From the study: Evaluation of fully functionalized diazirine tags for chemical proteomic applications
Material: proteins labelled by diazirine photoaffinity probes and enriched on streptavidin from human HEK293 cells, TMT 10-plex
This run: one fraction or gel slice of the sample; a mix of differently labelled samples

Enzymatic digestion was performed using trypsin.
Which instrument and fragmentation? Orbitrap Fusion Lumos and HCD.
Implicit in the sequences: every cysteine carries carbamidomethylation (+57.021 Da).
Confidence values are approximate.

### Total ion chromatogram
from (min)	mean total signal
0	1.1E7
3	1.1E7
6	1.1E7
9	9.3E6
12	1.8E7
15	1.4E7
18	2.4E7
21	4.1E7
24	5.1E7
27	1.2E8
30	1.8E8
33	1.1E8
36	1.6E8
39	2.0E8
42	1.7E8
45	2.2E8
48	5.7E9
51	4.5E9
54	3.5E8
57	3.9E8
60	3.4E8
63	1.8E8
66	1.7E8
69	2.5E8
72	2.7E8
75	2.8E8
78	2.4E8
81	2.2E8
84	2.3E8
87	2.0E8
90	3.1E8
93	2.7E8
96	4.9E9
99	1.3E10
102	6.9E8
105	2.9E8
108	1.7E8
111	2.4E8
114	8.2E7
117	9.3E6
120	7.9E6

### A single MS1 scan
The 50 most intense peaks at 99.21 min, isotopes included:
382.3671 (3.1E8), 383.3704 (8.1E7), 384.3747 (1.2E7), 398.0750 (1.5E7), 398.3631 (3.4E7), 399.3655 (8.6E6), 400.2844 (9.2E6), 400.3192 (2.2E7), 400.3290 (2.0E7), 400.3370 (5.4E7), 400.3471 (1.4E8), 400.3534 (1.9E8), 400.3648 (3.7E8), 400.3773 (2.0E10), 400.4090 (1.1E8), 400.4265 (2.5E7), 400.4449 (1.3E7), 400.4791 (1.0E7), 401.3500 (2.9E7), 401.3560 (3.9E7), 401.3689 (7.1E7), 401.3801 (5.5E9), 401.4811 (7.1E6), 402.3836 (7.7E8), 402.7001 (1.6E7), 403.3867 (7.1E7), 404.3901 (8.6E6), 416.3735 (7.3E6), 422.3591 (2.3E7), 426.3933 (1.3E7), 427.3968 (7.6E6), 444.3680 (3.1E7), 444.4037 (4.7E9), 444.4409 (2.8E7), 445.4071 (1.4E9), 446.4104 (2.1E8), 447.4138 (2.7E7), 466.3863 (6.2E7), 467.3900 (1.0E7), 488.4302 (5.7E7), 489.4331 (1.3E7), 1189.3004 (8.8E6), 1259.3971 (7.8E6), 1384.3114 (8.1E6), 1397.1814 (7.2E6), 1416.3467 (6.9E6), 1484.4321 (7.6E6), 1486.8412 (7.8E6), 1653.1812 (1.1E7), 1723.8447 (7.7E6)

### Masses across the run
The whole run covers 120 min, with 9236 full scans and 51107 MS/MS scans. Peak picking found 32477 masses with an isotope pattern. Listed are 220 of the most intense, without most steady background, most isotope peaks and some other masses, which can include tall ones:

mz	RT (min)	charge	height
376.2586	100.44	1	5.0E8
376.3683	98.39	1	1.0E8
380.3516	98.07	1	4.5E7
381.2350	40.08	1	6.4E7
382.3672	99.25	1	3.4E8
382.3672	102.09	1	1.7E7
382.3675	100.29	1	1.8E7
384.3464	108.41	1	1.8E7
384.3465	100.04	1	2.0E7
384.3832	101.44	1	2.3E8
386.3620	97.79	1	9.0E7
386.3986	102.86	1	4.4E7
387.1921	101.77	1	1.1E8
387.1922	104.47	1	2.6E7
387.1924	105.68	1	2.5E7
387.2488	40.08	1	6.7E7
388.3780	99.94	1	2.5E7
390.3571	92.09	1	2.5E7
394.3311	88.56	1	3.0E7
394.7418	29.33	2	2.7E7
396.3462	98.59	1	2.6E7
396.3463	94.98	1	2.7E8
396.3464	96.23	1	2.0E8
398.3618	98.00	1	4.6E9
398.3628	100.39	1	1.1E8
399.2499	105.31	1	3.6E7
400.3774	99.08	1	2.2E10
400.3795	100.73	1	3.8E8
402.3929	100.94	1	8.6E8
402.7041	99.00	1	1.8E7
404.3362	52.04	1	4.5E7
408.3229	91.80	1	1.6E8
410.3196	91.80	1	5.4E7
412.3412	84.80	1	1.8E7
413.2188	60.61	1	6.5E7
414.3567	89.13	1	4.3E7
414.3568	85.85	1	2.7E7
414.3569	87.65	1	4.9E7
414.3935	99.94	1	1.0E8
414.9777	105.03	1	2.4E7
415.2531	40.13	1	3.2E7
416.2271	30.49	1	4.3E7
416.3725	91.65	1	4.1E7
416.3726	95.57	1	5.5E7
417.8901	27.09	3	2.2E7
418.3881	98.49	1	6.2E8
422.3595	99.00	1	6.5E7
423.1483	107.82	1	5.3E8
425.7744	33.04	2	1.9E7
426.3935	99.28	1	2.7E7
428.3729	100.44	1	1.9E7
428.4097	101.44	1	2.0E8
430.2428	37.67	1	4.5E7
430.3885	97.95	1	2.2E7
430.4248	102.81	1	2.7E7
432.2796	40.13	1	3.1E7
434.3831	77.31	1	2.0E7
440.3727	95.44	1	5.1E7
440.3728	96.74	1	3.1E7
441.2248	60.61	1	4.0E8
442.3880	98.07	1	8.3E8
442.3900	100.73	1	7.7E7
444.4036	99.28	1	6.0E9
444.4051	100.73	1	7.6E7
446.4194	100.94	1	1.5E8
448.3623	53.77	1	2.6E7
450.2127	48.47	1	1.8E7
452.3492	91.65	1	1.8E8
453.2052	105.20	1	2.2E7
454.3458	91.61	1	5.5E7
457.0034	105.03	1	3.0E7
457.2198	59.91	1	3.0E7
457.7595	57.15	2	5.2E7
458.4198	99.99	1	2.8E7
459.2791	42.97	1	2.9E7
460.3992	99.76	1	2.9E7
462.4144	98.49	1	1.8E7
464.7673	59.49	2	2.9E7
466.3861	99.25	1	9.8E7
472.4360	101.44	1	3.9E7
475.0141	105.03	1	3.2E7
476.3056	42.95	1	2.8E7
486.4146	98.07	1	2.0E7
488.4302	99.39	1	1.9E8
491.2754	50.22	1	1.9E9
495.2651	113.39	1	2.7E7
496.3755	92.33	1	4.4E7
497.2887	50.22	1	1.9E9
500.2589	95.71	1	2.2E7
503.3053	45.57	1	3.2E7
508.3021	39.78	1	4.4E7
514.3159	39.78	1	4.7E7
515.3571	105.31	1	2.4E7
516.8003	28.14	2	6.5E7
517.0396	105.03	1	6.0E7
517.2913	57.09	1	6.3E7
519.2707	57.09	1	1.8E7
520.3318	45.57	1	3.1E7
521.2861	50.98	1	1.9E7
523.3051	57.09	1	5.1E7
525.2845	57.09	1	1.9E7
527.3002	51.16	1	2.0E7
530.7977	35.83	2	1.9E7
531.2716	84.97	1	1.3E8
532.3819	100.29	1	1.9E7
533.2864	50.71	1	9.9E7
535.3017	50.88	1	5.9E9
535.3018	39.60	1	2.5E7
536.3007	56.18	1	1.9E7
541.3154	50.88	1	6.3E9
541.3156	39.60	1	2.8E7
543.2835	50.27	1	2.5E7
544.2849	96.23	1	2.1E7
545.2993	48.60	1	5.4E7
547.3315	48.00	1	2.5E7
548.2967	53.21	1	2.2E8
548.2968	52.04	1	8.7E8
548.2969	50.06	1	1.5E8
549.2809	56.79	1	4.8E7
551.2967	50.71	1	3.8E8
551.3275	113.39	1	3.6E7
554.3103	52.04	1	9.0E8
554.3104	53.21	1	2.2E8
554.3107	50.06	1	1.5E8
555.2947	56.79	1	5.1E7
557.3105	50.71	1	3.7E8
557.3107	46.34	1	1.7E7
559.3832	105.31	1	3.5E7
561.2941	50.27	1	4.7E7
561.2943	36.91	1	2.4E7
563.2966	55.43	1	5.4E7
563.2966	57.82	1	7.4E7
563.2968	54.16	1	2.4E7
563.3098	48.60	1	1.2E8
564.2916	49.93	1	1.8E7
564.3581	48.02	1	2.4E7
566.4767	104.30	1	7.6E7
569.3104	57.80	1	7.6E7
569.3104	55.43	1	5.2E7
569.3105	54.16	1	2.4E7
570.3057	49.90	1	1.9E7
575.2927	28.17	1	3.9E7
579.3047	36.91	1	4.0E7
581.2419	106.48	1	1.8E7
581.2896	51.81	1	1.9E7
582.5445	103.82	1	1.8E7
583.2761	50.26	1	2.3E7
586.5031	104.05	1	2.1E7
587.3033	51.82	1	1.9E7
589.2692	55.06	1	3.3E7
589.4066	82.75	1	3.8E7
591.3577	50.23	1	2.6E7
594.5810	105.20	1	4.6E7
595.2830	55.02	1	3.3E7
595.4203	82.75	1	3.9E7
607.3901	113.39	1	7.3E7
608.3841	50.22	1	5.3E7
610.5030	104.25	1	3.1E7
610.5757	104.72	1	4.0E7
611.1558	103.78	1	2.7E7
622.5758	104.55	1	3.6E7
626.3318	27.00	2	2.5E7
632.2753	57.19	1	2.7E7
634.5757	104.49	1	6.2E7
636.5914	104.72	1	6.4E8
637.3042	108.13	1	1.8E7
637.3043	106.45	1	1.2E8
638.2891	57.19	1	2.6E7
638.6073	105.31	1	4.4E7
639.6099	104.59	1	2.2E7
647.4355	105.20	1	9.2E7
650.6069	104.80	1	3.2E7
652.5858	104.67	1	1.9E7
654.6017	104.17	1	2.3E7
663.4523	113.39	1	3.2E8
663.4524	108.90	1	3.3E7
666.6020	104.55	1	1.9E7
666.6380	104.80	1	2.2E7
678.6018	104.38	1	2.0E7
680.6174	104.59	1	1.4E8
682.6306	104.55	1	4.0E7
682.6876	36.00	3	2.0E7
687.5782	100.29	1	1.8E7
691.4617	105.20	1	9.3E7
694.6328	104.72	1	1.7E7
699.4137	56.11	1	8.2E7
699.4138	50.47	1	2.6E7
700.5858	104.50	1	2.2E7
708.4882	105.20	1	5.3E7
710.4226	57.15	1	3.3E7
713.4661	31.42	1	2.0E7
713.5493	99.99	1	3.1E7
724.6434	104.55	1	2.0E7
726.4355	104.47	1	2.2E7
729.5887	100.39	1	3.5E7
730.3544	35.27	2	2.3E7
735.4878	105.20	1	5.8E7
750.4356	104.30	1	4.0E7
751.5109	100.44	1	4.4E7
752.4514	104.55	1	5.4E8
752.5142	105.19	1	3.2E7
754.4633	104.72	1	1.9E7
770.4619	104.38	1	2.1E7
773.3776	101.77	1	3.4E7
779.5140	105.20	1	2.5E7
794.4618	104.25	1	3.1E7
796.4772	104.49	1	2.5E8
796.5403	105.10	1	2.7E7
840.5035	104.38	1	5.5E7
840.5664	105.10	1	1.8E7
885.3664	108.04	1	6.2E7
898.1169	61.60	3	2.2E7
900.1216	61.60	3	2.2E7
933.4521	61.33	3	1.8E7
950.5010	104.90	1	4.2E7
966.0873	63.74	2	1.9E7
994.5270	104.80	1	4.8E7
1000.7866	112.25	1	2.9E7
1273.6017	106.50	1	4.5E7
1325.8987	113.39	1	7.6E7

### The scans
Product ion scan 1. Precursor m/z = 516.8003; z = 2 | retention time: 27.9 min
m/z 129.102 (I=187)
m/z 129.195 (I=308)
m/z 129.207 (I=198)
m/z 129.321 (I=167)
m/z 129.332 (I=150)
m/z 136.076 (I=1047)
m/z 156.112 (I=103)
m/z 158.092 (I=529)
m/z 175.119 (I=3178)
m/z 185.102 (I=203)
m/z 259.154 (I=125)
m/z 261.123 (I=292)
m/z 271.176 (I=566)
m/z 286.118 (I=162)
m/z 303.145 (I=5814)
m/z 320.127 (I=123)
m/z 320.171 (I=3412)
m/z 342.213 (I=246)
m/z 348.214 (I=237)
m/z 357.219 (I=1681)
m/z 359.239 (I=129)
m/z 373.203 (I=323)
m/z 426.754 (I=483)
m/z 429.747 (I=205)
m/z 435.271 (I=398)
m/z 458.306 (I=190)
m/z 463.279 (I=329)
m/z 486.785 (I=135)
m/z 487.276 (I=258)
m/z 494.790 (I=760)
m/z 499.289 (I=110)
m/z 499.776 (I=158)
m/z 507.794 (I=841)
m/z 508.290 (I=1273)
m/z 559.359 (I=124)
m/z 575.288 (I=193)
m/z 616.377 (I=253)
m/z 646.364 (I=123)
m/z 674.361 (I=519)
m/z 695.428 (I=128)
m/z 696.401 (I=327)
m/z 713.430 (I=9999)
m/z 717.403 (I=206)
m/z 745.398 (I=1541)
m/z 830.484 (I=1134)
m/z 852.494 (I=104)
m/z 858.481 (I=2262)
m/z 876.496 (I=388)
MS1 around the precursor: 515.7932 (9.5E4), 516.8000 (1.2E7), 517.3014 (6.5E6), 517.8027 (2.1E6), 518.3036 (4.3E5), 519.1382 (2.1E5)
Matched peaks: 175.119 y1 +R; 359.239 y3 +AL; 458.306 y4 +V; 559.359 y5 +T; 616.377 y6 +G; 713.430 y7 +P; 357.219 y7²⁺; 435.271 y8²⁺ +R; 320.171 b2 +YR; 575.288 b5 +PGT; 674.361 b6 +V; 745.398 b7 +A; 373.203 b7²⁺; 858.481 b8 +L; 429.747 b8²⁺; 158.092 y1-NH3; 271.176 y2-NH3; 342.213 y3-NH3; 696.401 y7-NH3; 348.214 y7-H2O²⁺; 426.754 y8-NH3²⁺; 303.145 b2-NH3; 646.364 a6; 717.403 a7; 830.484 a8; 507.794 p-H2O²⁺; 508.290 p-NH3²⁺; 136.076 imm(Y)
Peptide candidates:
#1 YRPGTVALR - 0.99

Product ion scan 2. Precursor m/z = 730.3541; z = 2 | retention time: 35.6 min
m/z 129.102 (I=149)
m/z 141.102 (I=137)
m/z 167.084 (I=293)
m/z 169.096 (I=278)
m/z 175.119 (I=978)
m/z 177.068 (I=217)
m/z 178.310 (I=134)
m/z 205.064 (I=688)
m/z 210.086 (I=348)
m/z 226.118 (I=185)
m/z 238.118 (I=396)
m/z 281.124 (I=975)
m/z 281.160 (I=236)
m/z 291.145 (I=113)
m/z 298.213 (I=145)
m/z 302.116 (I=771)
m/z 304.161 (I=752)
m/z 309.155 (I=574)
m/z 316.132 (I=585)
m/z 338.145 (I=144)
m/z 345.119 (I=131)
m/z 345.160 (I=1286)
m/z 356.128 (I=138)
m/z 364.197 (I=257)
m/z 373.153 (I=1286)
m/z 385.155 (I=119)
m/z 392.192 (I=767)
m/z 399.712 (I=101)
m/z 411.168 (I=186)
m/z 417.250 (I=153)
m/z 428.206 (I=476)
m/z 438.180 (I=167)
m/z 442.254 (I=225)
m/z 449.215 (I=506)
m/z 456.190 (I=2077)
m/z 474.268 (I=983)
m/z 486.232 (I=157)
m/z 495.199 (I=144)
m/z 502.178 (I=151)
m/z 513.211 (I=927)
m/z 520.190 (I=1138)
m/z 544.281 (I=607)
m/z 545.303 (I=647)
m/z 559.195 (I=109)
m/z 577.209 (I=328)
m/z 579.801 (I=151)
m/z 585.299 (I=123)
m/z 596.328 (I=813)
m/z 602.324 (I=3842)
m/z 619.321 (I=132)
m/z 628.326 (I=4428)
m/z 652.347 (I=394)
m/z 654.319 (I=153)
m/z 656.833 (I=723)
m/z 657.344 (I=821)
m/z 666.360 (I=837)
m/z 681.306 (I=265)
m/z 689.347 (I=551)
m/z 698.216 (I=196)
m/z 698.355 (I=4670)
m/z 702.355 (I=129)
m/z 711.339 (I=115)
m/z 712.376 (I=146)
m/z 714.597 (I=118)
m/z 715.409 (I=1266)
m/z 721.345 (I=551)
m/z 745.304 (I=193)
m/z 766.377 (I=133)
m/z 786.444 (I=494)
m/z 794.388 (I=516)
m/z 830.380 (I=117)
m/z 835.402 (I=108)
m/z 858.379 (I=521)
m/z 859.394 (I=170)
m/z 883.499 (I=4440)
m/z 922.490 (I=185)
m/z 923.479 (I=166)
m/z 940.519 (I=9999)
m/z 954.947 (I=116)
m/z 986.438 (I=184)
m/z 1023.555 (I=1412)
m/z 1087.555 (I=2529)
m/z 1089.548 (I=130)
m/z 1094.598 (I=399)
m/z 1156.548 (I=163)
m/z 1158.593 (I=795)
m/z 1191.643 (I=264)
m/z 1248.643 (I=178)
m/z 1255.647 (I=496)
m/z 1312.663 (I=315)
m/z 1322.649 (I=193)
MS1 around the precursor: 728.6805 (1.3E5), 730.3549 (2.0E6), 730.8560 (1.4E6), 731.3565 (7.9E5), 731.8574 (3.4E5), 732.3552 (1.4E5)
Matched peaks: 175.119 y1 +R; 304.161 y2 +E; 474.268 y4 +GI; 545.303 y5 +A; 602.324 y6 +G; 715.409 y7 +L; 786.444 y8 +A; 883.499 y9 +P; 442.254 y9²⁺; 940.519 y10 +G; 1087.555 y11 +M(+15.99); 544.281 y11²⁺; 1158.593 y12 +A; 579.801 y12²⁺; 1255.647 y13 +P; 628.326 y13²⁺; 1312.663 y14 +G; 656.833 y14²⁺; 205.064 b2 +M(+15.99)G; 302.116 b3 +P; 373.153 b4 +A; 520.190 b5 +M(+15.99); 577.209 b6 +G; 745.304 b8 +PA; 858.379 b9 +L; 986.438 b11 +GA; 1156.548 b13 +GI; 585.299 y6-NH3; 1023.555 y11-CH4SO; 1094.598 y12-CH4SO; 1191.643 y13-CH4SO; 596.328 y13-CH4SO²⁺; 619.321 y13-H2O²⁺; 238.118 b3-CH4SO; 309.155 b4-CH4SO; 456.190 b5-CH4SO; 502.178 b5-H2O; 513.211 b6-CH4SO; 559.195 b6-H2O; 681.306 b8-CH4SO; 794.388 b9-CH4SO; 177.068 a2; 345.160 a4; 698.355 p-CH4SO²⁺; 721.345 p-H2O²⁺; 141.102 internal PA-CO; 169.096 internal PA; 226.118 internal GPA; 316.132 internal PAM(+15.99)
Peptide candidates:
#1 M(+15.99)GPAM(+15.99)GPALGAGIER - 0.99

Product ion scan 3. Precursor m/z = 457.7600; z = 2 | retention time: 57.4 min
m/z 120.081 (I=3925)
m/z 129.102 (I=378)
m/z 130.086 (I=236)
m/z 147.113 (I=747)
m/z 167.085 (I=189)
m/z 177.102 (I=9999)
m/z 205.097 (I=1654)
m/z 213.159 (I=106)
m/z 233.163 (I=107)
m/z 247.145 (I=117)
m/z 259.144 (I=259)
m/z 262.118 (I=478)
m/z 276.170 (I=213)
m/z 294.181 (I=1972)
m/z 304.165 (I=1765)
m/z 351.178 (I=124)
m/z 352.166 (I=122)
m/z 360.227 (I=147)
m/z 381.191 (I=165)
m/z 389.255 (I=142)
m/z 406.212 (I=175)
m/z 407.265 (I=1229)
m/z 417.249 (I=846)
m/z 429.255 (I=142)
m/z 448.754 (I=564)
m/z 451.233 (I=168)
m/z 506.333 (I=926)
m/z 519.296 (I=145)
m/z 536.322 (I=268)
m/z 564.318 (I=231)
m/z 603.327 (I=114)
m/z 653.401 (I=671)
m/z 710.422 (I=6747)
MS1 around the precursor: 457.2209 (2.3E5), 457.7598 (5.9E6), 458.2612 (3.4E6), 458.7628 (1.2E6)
Matched peaks: 147.113 y1 +K; 294.181 y2 +F; 407.265 y3 +L; 506.333 y4 +V; 653.401 y5 +F; 710.422 y6 +G; 205.097 b2 +GF; 262.118 b3 +G; 129.102 y1-H2O; 130.086 y1-NH3; 276.170 y2-H2O; 389.255 y3-H2O; 603.327 b6-H2O; 177.102 a2; 448.754 p-H2O²⁺; 213.159 internal VL; 247.145 internal FV; 304.165 internal GFV; 352.166 internal FGF; 360.227 internal FVL; 417.249 internal GFVL; 451.233 internal FGFV; 120.081 imm(F)
Peptide candidates:
#1 GFGFVLFK - 0.99

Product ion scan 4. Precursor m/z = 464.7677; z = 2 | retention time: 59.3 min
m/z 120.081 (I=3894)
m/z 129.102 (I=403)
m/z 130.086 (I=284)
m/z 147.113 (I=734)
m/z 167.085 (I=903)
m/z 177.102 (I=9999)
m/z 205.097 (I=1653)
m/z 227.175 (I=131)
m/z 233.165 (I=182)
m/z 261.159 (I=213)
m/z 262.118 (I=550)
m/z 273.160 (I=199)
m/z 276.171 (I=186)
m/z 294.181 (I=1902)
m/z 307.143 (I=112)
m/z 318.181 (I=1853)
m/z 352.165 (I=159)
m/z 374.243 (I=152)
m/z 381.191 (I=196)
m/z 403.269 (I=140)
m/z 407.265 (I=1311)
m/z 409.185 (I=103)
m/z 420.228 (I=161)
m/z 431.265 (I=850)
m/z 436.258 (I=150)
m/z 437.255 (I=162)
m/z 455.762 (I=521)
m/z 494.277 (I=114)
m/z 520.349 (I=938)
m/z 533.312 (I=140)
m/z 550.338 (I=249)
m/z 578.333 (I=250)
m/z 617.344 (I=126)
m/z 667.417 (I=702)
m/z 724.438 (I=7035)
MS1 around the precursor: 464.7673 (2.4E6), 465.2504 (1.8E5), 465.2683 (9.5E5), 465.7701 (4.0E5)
Matched peaks: 147.113 y1 +K; 294.181 y2 +F; 407.265 y3 +L; 520.349 y4 +I; 667.417 y5 +F; 724.438 y6 +G; 436.258 y7²⁺ +F; 205.097 b2 +GF; 262.118 b3 +G; 409.185 b4 +F; 129.102 y1-H2O; 130.086 y1-NH3; 276.171 y2-H2O; 617.344 b6-H2O; 177.102 a2; 381.191 a4; 455.762 p-H2O²⁺; 227.175 internal IL; 233.165 internal FI-CO; 261.159 internal FI; 318.181 internal GFI; 352.165 internal FGF; 374.243 internal FIL; 431.265 internal GFIL; 120.081 imm(F)
Peptide candidates:
#1 GFGFILFK - 0.99

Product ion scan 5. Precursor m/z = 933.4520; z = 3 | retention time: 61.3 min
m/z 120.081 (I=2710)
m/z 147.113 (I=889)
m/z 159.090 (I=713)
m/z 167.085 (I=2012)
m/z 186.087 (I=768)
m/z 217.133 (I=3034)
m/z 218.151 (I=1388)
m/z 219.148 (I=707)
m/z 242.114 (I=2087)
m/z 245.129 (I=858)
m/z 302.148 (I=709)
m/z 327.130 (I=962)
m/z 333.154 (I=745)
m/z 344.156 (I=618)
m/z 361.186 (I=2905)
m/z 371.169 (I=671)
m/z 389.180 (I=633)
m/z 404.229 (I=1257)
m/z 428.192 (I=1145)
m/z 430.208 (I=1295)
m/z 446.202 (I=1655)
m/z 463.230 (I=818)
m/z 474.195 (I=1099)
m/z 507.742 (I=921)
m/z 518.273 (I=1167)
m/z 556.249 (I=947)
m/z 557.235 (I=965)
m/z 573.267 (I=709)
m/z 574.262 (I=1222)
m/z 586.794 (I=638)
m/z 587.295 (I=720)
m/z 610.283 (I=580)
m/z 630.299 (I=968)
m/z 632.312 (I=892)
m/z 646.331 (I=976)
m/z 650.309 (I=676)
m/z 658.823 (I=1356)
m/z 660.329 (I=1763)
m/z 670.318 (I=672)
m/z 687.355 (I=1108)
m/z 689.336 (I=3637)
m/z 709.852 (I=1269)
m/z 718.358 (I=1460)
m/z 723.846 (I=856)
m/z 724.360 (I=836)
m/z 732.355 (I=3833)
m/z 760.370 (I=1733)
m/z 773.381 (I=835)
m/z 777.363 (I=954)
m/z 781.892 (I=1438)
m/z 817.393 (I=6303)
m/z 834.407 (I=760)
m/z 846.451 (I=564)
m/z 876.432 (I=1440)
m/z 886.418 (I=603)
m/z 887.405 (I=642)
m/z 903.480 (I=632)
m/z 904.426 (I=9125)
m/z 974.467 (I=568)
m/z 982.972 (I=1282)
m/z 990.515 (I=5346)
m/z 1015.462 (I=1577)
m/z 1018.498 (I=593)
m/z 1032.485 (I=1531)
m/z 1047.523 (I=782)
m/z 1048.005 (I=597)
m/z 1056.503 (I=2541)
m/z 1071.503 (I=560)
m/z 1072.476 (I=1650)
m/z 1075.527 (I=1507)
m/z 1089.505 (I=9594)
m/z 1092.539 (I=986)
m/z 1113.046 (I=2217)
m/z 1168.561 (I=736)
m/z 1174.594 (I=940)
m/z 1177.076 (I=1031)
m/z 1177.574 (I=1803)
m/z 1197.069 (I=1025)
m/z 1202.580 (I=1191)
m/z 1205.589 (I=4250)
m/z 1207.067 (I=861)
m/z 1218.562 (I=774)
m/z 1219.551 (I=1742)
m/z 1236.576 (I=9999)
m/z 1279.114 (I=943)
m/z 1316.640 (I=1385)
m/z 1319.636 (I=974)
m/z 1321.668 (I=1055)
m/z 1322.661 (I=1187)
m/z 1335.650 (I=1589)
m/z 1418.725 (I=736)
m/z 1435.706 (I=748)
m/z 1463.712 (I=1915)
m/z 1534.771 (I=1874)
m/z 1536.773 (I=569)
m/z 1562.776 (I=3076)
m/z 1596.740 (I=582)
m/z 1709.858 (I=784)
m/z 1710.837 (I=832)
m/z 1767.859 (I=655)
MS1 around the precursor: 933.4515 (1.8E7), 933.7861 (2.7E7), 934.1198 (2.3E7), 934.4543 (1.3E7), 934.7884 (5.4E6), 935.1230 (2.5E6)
Matched peaks: 147.113 y1 +K; 218.151 y2 +A; 404.229 y3 +W; 518.273 y4 +N; 632.312 y5 +N; 689.336 y6 +G; 760.370 y7 +A; 817.393 y8 +G; 904.426 y9 +S; 1032.485 y10 +Q; 1089.505 y11 +G; 1236.576 y12 +F; 1335.650 y13 +V; 1596.740 y15 +NF; 982.972 y18²⁺ +RPD; 1056.503 y19²⁺ +F; 1113.046 y20²⁺ +I; 1177.076 y21²⁺ +Q; 1205.589 y22²⁺ +G; 1279.114 y23²⁺ +F; 242.114 b3 +SGP; 389.180 b4 +F; 446.202 b5 +G; 574.262 b6 +Q; 834.407 b8 +IF; 990.515 b9 +R; 1316.640 b12 +PDN; 658.823 b12²⁺; 1463.712 b13 +F; 732.355 b13²⁺; 1562.776 b14 +V; 781.892 b14²⁺; 1709.858 b15 +F; 886.418 y9-H2O; 887.405 y9-NH3; 1015.462 y10-NH3; 507.742 y10-H2O²⁺; 1071.503 y11-H2O; 1072.476 y11-NH3; 1218.562 y12-H2O; 1219.551 y12-NH3; 610.283 y12-NH3²⁺; 974.467 y18-NH3²⁺; 1168.561 y21-NH3²⁺; 1197.069 y22-NH3²⁺; 371.169 b4-H2O; 428.192 b5-H2O; 556.249 b6-H2O; 557.235 b6-NH3; 670.318 b7-NH3; 650.309 b12-NH3²⁺; 723.846 b13-NH3²⁺; 773.381 b14-NH3²⁺; 361.186 a4; 1435.706 a13; 1534.771 a14; 186.087 internal GQ; 217.133 internal PF-CO; 245.129 internal PF; 302.148 internal GPF; 327.130 internal PDN; 333.154 internal FGQ; 344.156 internal QSGA; 430.208 internal PFGQ; 474.195 internal PDNF; 573.267 internal PDNFV; 120.081 imm(F); 159.090 imm(W); 1177.574 y21²⁺+i
Peptide candidates:
#1 SGPFGQIFRPDNFVFGQSGAGNNWAK - 0.99

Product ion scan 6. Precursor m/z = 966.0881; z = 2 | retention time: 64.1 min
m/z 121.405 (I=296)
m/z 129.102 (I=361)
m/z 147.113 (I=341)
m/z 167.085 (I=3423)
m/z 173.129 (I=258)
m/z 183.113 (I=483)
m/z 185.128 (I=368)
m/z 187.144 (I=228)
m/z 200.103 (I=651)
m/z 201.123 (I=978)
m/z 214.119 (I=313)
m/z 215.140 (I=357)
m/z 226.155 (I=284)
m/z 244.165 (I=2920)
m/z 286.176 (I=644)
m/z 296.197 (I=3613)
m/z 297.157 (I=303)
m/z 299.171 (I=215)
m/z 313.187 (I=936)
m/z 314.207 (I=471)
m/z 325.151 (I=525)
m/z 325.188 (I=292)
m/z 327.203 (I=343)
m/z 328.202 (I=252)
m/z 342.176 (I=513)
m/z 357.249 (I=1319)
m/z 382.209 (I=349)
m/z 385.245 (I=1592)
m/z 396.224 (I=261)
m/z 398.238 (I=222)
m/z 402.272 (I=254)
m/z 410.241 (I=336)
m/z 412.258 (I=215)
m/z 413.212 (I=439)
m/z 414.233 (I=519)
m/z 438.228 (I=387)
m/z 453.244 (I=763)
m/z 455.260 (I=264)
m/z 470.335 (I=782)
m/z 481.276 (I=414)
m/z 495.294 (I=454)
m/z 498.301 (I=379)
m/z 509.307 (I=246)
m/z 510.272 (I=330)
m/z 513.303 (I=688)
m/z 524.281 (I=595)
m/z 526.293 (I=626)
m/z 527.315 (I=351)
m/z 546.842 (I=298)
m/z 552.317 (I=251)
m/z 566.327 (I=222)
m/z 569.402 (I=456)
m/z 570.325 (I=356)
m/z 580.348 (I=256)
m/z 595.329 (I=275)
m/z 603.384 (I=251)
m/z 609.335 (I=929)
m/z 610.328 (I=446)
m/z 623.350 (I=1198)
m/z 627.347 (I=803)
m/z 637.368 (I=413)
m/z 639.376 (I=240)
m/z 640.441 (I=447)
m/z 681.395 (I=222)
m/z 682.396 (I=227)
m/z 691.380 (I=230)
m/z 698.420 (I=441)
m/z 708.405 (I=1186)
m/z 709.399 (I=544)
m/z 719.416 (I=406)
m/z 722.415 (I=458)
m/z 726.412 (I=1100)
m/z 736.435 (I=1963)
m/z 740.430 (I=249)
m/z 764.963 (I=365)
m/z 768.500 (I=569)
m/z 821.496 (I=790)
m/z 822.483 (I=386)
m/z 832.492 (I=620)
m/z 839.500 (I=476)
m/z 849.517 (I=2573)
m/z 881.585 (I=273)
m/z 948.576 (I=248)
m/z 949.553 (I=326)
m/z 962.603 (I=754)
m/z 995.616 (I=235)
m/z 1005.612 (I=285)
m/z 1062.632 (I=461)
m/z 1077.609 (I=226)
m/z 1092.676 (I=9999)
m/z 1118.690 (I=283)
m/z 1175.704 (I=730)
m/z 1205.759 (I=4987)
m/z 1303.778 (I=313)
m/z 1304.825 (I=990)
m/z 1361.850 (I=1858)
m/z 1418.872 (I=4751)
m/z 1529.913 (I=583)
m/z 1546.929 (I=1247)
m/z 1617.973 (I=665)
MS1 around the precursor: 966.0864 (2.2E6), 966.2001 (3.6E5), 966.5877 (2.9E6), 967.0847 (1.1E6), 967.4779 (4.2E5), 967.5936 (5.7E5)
Matched peaks: 147.113 y1 +K; 244.165 y2 +P; 357.249 y3 +L; 470.335 y4 +L; 569.402 y5 +V; 640.441 y6 +A; 768.500 y7 +Q; 881.585 y8 +I; 995.616 y9 +N; 1092.676 y10 +P; 546.842 y10²⁺; 1205.759 y11 +L; 603.384 y11²⁺; 1304.825 y12 +V; 1361.850 y13 +G; 1418.872 y14 +G; 1546.929 y15 +Q; 1617.973 y16 +A; 201.123 b2 +VT; 314.207 b3 +I; 385.245 b4 +A; 513.303 b5 +Q; 570.325 b6 +G; 627.347 b7 +G; 726.412 b8 +V; 839.500 b9 +L; 129.102 y1-H2O; 226.155 y2-H2O; 1529.913 y15-NH3; 183.113 b2-H2O; 296.197 b3-H2O; 495.294 b5-H2O; 552.317 b6-H2O; 609.335 b7-H2O; 708.405 b8-H2O; 173.129 a2; 698.420 a8; 185.128 internal IA; 187.144 internal TI-CO; 200.103 internal AQ; 214.119 internal GGV; 215.140 internal TI; 286.176 internal TIA; 299.171 internal QAV; 313.187 internal IAQ; 325.188 internal LPN; 327.203 internal GGVL; 342.176 internal QGGV; 412.258 internal IQAV; 414.233 internal TIAQ; 453.244 internal PNIQ; 524.281 internal PNIQA; 623.350 internal PNIQAV
Peptide candidates:
#1 VTIAQGGVLPNIQAVLLPK - 0.99

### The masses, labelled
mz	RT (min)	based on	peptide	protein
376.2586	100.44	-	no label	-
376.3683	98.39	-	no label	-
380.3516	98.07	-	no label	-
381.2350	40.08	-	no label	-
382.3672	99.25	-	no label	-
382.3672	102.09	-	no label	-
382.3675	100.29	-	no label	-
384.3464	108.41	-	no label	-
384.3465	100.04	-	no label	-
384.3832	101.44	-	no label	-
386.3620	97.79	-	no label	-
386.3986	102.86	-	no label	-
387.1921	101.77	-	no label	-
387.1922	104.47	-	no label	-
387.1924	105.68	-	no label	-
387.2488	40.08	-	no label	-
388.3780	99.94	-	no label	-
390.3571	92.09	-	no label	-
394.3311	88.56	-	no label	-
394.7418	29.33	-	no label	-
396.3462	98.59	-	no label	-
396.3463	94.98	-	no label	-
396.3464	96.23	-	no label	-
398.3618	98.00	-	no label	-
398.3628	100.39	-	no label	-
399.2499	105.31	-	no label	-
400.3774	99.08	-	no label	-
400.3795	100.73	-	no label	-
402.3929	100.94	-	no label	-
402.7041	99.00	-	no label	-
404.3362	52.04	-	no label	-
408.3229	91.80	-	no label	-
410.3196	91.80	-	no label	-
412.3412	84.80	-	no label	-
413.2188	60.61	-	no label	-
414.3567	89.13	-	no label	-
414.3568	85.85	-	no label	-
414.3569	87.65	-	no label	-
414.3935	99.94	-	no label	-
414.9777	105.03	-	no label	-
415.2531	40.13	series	probably a PEG-type polymer or detergent, in a series with steps of C2H4O	-
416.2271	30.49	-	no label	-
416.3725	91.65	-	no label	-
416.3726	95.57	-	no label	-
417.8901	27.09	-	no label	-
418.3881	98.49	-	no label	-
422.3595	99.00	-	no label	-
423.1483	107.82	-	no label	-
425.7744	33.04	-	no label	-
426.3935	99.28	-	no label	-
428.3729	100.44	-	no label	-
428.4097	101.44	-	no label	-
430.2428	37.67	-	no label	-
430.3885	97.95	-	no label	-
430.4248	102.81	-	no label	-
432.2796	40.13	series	probably a PEG-type polymer or detergent, in a series with steps of C2H4O	-
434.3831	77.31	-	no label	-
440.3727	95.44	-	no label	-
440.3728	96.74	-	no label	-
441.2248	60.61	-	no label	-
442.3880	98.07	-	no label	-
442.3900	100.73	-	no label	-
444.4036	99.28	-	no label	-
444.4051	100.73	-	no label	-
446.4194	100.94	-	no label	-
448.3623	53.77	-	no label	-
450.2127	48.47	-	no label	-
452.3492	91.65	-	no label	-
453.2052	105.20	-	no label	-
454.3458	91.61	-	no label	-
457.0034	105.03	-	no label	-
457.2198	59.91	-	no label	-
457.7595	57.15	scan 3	GFGFVLFK	HNRNPD (or a close relative)
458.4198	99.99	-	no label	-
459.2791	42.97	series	probably a PEG-type polymer or detergent, in a series with steps of C2H4O	-
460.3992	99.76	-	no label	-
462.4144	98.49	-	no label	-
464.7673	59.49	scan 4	GFGFILFK	HNRNPAB
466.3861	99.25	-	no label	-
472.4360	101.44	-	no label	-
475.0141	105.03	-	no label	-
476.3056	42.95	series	probably a PEG-type polymer or detergent, in a series with steps of C2H4O	-
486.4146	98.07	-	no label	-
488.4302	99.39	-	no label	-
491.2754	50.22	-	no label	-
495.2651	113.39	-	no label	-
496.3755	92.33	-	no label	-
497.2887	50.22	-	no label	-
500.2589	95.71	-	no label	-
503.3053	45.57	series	probably a PEG-type polymer or detergent, in a series with steps of C2H4O	-
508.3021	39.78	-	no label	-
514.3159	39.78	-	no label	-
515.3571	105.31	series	probably a PEG-type polymer or detergent, in a series with steps of C2H4O	-
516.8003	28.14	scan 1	YRPGTVALR	H3C15 (or a close relative)
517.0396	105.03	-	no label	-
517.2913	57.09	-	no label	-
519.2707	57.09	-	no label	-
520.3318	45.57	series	probably a PEG-type polymer or detergent, in a series with steps of C2H4O	-
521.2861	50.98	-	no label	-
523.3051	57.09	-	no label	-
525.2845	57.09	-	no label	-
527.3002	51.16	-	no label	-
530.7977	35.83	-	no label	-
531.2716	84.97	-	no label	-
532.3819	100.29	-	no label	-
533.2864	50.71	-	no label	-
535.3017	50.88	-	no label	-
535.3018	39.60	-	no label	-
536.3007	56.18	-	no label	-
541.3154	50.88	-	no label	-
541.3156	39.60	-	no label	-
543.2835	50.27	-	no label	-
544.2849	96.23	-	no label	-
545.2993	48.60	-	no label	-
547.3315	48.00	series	probably a PEG-type polymer or detergent, in a series with steps of C2H4O	-
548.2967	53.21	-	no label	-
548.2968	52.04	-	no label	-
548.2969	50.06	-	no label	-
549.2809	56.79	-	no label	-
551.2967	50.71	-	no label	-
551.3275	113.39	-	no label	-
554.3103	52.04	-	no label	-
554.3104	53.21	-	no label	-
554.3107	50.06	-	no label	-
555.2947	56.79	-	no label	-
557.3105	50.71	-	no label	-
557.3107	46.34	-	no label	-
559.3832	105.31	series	probably a PEG-type polymer or detergent, in a series with steps of C2H4O	-
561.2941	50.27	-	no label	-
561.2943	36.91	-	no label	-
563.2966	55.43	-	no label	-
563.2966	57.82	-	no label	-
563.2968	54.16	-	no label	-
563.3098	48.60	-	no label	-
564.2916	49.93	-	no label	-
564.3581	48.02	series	probably a PEG-type polymer or detergent, in a series with steps of C2H4O	-
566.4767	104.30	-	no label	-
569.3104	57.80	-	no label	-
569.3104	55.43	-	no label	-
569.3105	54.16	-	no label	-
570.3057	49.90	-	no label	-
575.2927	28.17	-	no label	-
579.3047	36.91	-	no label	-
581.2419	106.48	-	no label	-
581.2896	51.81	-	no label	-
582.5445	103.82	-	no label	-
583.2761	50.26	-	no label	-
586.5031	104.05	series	probably a PEG-type polymer or detergent, in a series with steps of C2H4O	-
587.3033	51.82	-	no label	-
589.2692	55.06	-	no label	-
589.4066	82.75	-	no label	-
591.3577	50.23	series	probably a PEG-type polymer or detergent, in a series with steps of C2H4O	-
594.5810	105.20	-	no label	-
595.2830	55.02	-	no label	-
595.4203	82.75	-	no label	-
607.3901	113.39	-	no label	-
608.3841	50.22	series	probably a PEG-type polymer or detergent, in a series with steps of C2H4O	-
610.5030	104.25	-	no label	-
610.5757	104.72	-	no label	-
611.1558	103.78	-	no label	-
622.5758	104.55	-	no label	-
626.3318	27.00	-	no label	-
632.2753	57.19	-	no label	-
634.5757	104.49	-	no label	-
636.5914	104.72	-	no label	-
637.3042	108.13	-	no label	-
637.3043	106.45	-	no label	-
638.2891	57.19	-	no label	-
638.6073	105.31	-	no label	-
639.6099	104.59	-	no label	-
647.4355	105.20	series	probably a PEG-type polymer or detergent, in a series with steps of C2H4O	-
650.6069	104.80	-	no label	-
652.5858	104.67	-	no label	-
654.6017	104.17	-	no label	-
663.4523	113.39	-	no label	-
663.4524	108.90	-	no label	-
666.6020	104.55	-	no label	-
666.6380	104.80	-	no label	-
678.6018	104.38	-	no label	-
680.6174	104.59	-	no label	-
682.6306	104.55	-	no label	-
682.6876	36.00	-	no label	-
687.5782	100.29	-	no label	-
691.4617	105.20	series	probably a PEG-type polymer or detergent, in a series with steps of C2H4O	-
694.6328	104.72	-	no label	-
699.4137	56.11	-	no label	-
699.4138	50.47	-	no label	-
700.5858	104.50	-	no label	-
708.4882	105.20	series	probably a PEG-type polymer or detergent, in a series with steps of C2H4O	-
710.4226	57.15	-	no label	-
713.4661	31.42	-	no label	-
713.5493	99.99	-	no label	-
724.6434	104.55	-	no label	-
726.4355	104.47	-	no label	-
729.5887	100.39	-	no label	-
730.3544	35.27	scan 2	M(+15.99)GPAM(+15.99)GPALGAGIER	HNRNPM
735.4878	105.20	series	probably a PEG-type polymer or detergent, in a series with steps of C2H4O	-
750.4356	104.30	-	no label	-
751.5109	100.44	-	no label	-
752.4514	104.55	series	probably a PEG-type polymer or detergent, in a series with steps of C2H4O	-
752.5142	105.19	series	probably a PEG-type polymer or detergent, in a series with steps of C2H4O	-
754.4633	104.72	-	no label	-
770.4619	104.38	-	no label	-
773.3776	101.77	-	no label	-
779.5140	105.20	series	probably a PEG-type polymer or detergent, in a series with steps of C2H4O	-
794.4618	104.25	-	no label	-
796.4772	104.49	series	probably a PEG-type polymer or detergent, in a series with steps of C2H4O	-
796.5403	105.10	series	probably a PEG-type polymer or detergent, in a series with steps of C2H4O	-
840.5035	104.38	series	probably a PEG-type polymer or detergent, in a series with steps of C2H4O	-
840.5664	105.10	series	probably a PEG-type polymer or detergent, in a series with steps of C2H4O	-
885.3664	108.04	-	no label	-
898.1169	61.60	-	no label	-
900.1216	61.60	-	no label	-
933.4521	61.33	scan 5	SGPFGQIFRPDNFVFGQSGAGNNWAK	TUBB (or a close relative)
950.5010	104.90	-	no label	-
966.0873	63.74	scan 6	VTIAQGGVLPNIQAVLLPK	H2AC18 (or a close relative)
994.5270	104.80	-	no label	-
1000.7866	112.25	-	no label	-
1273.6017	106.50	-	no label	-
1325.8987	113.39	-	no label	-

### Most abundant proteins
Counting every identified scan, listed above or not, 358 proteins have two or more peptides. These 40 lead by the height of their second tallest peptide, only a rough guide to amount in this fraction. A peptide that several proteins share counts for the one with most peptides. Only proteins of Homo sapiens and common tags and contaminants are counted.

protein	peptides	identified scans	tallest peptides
Histone H2A type 2-A (H2AC18, Q6FI13) (or a close relative)	11	46	2.9E8 1.9E7 6.2E6
ADP/ATP translocase 2 (SLC25A5, P05141)	51	152	9.8E7 8.0E6 6.8E6
Tubulin beta chain (TUBB, P07437)	16	34	1.8E7 7.6E6 3.0E6
Actin, cytoplasmic 2 (ACTG1, P63261) (or a close relative)	30	100	7.1E6 6.1E6 4.5E6
Histone H3.2 (H3C15, Q71DI3) (or a close relative)	18	33	6.5E7 5.8E6 5.3E6
Histone H1.4 (H1-4, P10412) (or a close relative)	17	20	7.7E6 5.2E6 1.0E6
Delta(14)-sterol reductase LBR (LBR, Q14739)	10	14	1.6E7 4.6E6 1.6E6
Non-selective voltage-gated ion channel VDAC2 (VDAC2, P45880)	20	29	1.3E7 4.3E6 2.9E6
Thioredoxin domain-containing protein 5 (TXNDC5, Q8NBS9)	4	5	7.1E6 4.1E6 1.4E6
Calnexin (CANX, P27824)	8	19	5.9E6 3.8E6 5.7E5
3-beta-hydroxysteroid-Delta(8),Delta(7)-isomerase (EBP, Q15125)	3	5	3.8E6 3.6E6 2.0E5
Non-selective voltage-gated ion channel VDAC1 (VDAC1, P21796)	33	46	2.6E7 3.5E6 3.0E6
Histone H4 (H4C1, P62805)	20	46	1.0E7 3.5E6 3.5E6
Sideroflexin-1 (SFXN1, Q9H9B4)	8	14	5.2E6 3.5E6 5.6E5
Heterogeneous nuclear ribonucleoprotein A/B (HNRNPAB, Q99729)	11	15	2.9E7 3.3E6 2.8E6
Histone H2B type 1-K (H2BC12, O60814) (or a close relative)	15	28	7.7E6 3.2E6 2.2E6
ADP/ATP translocase 3 (SLC25A6, P12236)	10	29	1.1E7 2.7E6 1.6E6
Streptavidin (P22629, Streptomyces avidinii), a common contaminant	19	28	2.8E6 2.7E6 2.6E6
Trypsin (P00761, Sus scrofa), a common contaminant	5	9	8.5E6 2.5E6 1.3E6
Small ribosomal subunit protein eS7 (RPS7, P62081)	3	6	5.3E6 2.3E6 1.5E6
Heterogeneous nuclear ribonucleoprotein D0 (HNRNPD, Q14103)	7	16	5.2E7 2.0E6 1.8E6
Protein YIPF4 (YIPF4, Q9BSR8)	2	3	3.4E6 2.0E6
CAAX prenyl protease 1 homolog (ZMPSTE24, O75844)	4	15	7.4E6 1.9E6 2.3E5
ER lumen protein-retaining receptor 1 (KDELR1, P24390)	3	15	4.4E6 1.9E6 1.8E6
Lamina-associated polypeptide 2, isoforms beta/gamma (TMPO, P42167)	11	15	3.9E6 1.8E6 8.0E5
Phosphatidylinositol-3-phosphatase SAC1 (SACM1L, Q9NTJ5)	4	6	2.3E6 1.8E6 4.3E5
Solute carrier family 25 member 3 (SLC25A3, Q00325)	21	33	2.7E6 1.7E6 1.1E6
Very-long-chain enoyl-CoA reductase (TECR, Q9NZ01)	9	14	3.1E6 1.7E6 8.4E5
Protein disulfide-isomerase A3 (PDIA3, P30101)	8	10	6.3E6 1.6E6 1.0E6
HIG1 domain family member 1A, mitochondrial (HIGD1A, Q9Y241)	6	11	2.7E6 1.5E6 9.3E5
7-dehydrocholesterol reductase (DHCR7, Q9UBM7)	5	6	2.1E6 1.5E6 1.2E5
Heterogeneous nuclear ribonucleoprotein K (HNRNPK, P61978)	4	6	2.6E6 1.5E6 0
Histone H2B type 1-J (H2BC11, P06899) (or a close relative)	4	5	2.3E6 1.5E6 5.6E5
Vimentin (VIM, P08670)	17	18	3.1E6 1.4E6 8.6E5
Translocator protein (TSPO, P30536)	8	15	1.6E6 1.4E6 1.1E6
Mitochondrial import receptor subunit TOM40 homolog (TOMM40, O96008)	8	10	2.2E6 1.4E6 1.2E6
Very-long-chain 3-oxoacyl-CoA reductase (HSD17B12, Q53GQ0)	8	8	1.4E6 1.4E6 9.9E5
Protein-S-isoprenylcysteine O-methyltransferase (ICMT, O60725)	4	13	7.3E6 1.3E6 8.6E5
Protein disulfide-isomerase (P4HB, P07237)	5	5	1.8E6 1.3E6 1.8E5
ATP synthase F(0) complex subunit g, mitochondrial (ATP5MG, O75964)	2	3	1.7E6 1.2E6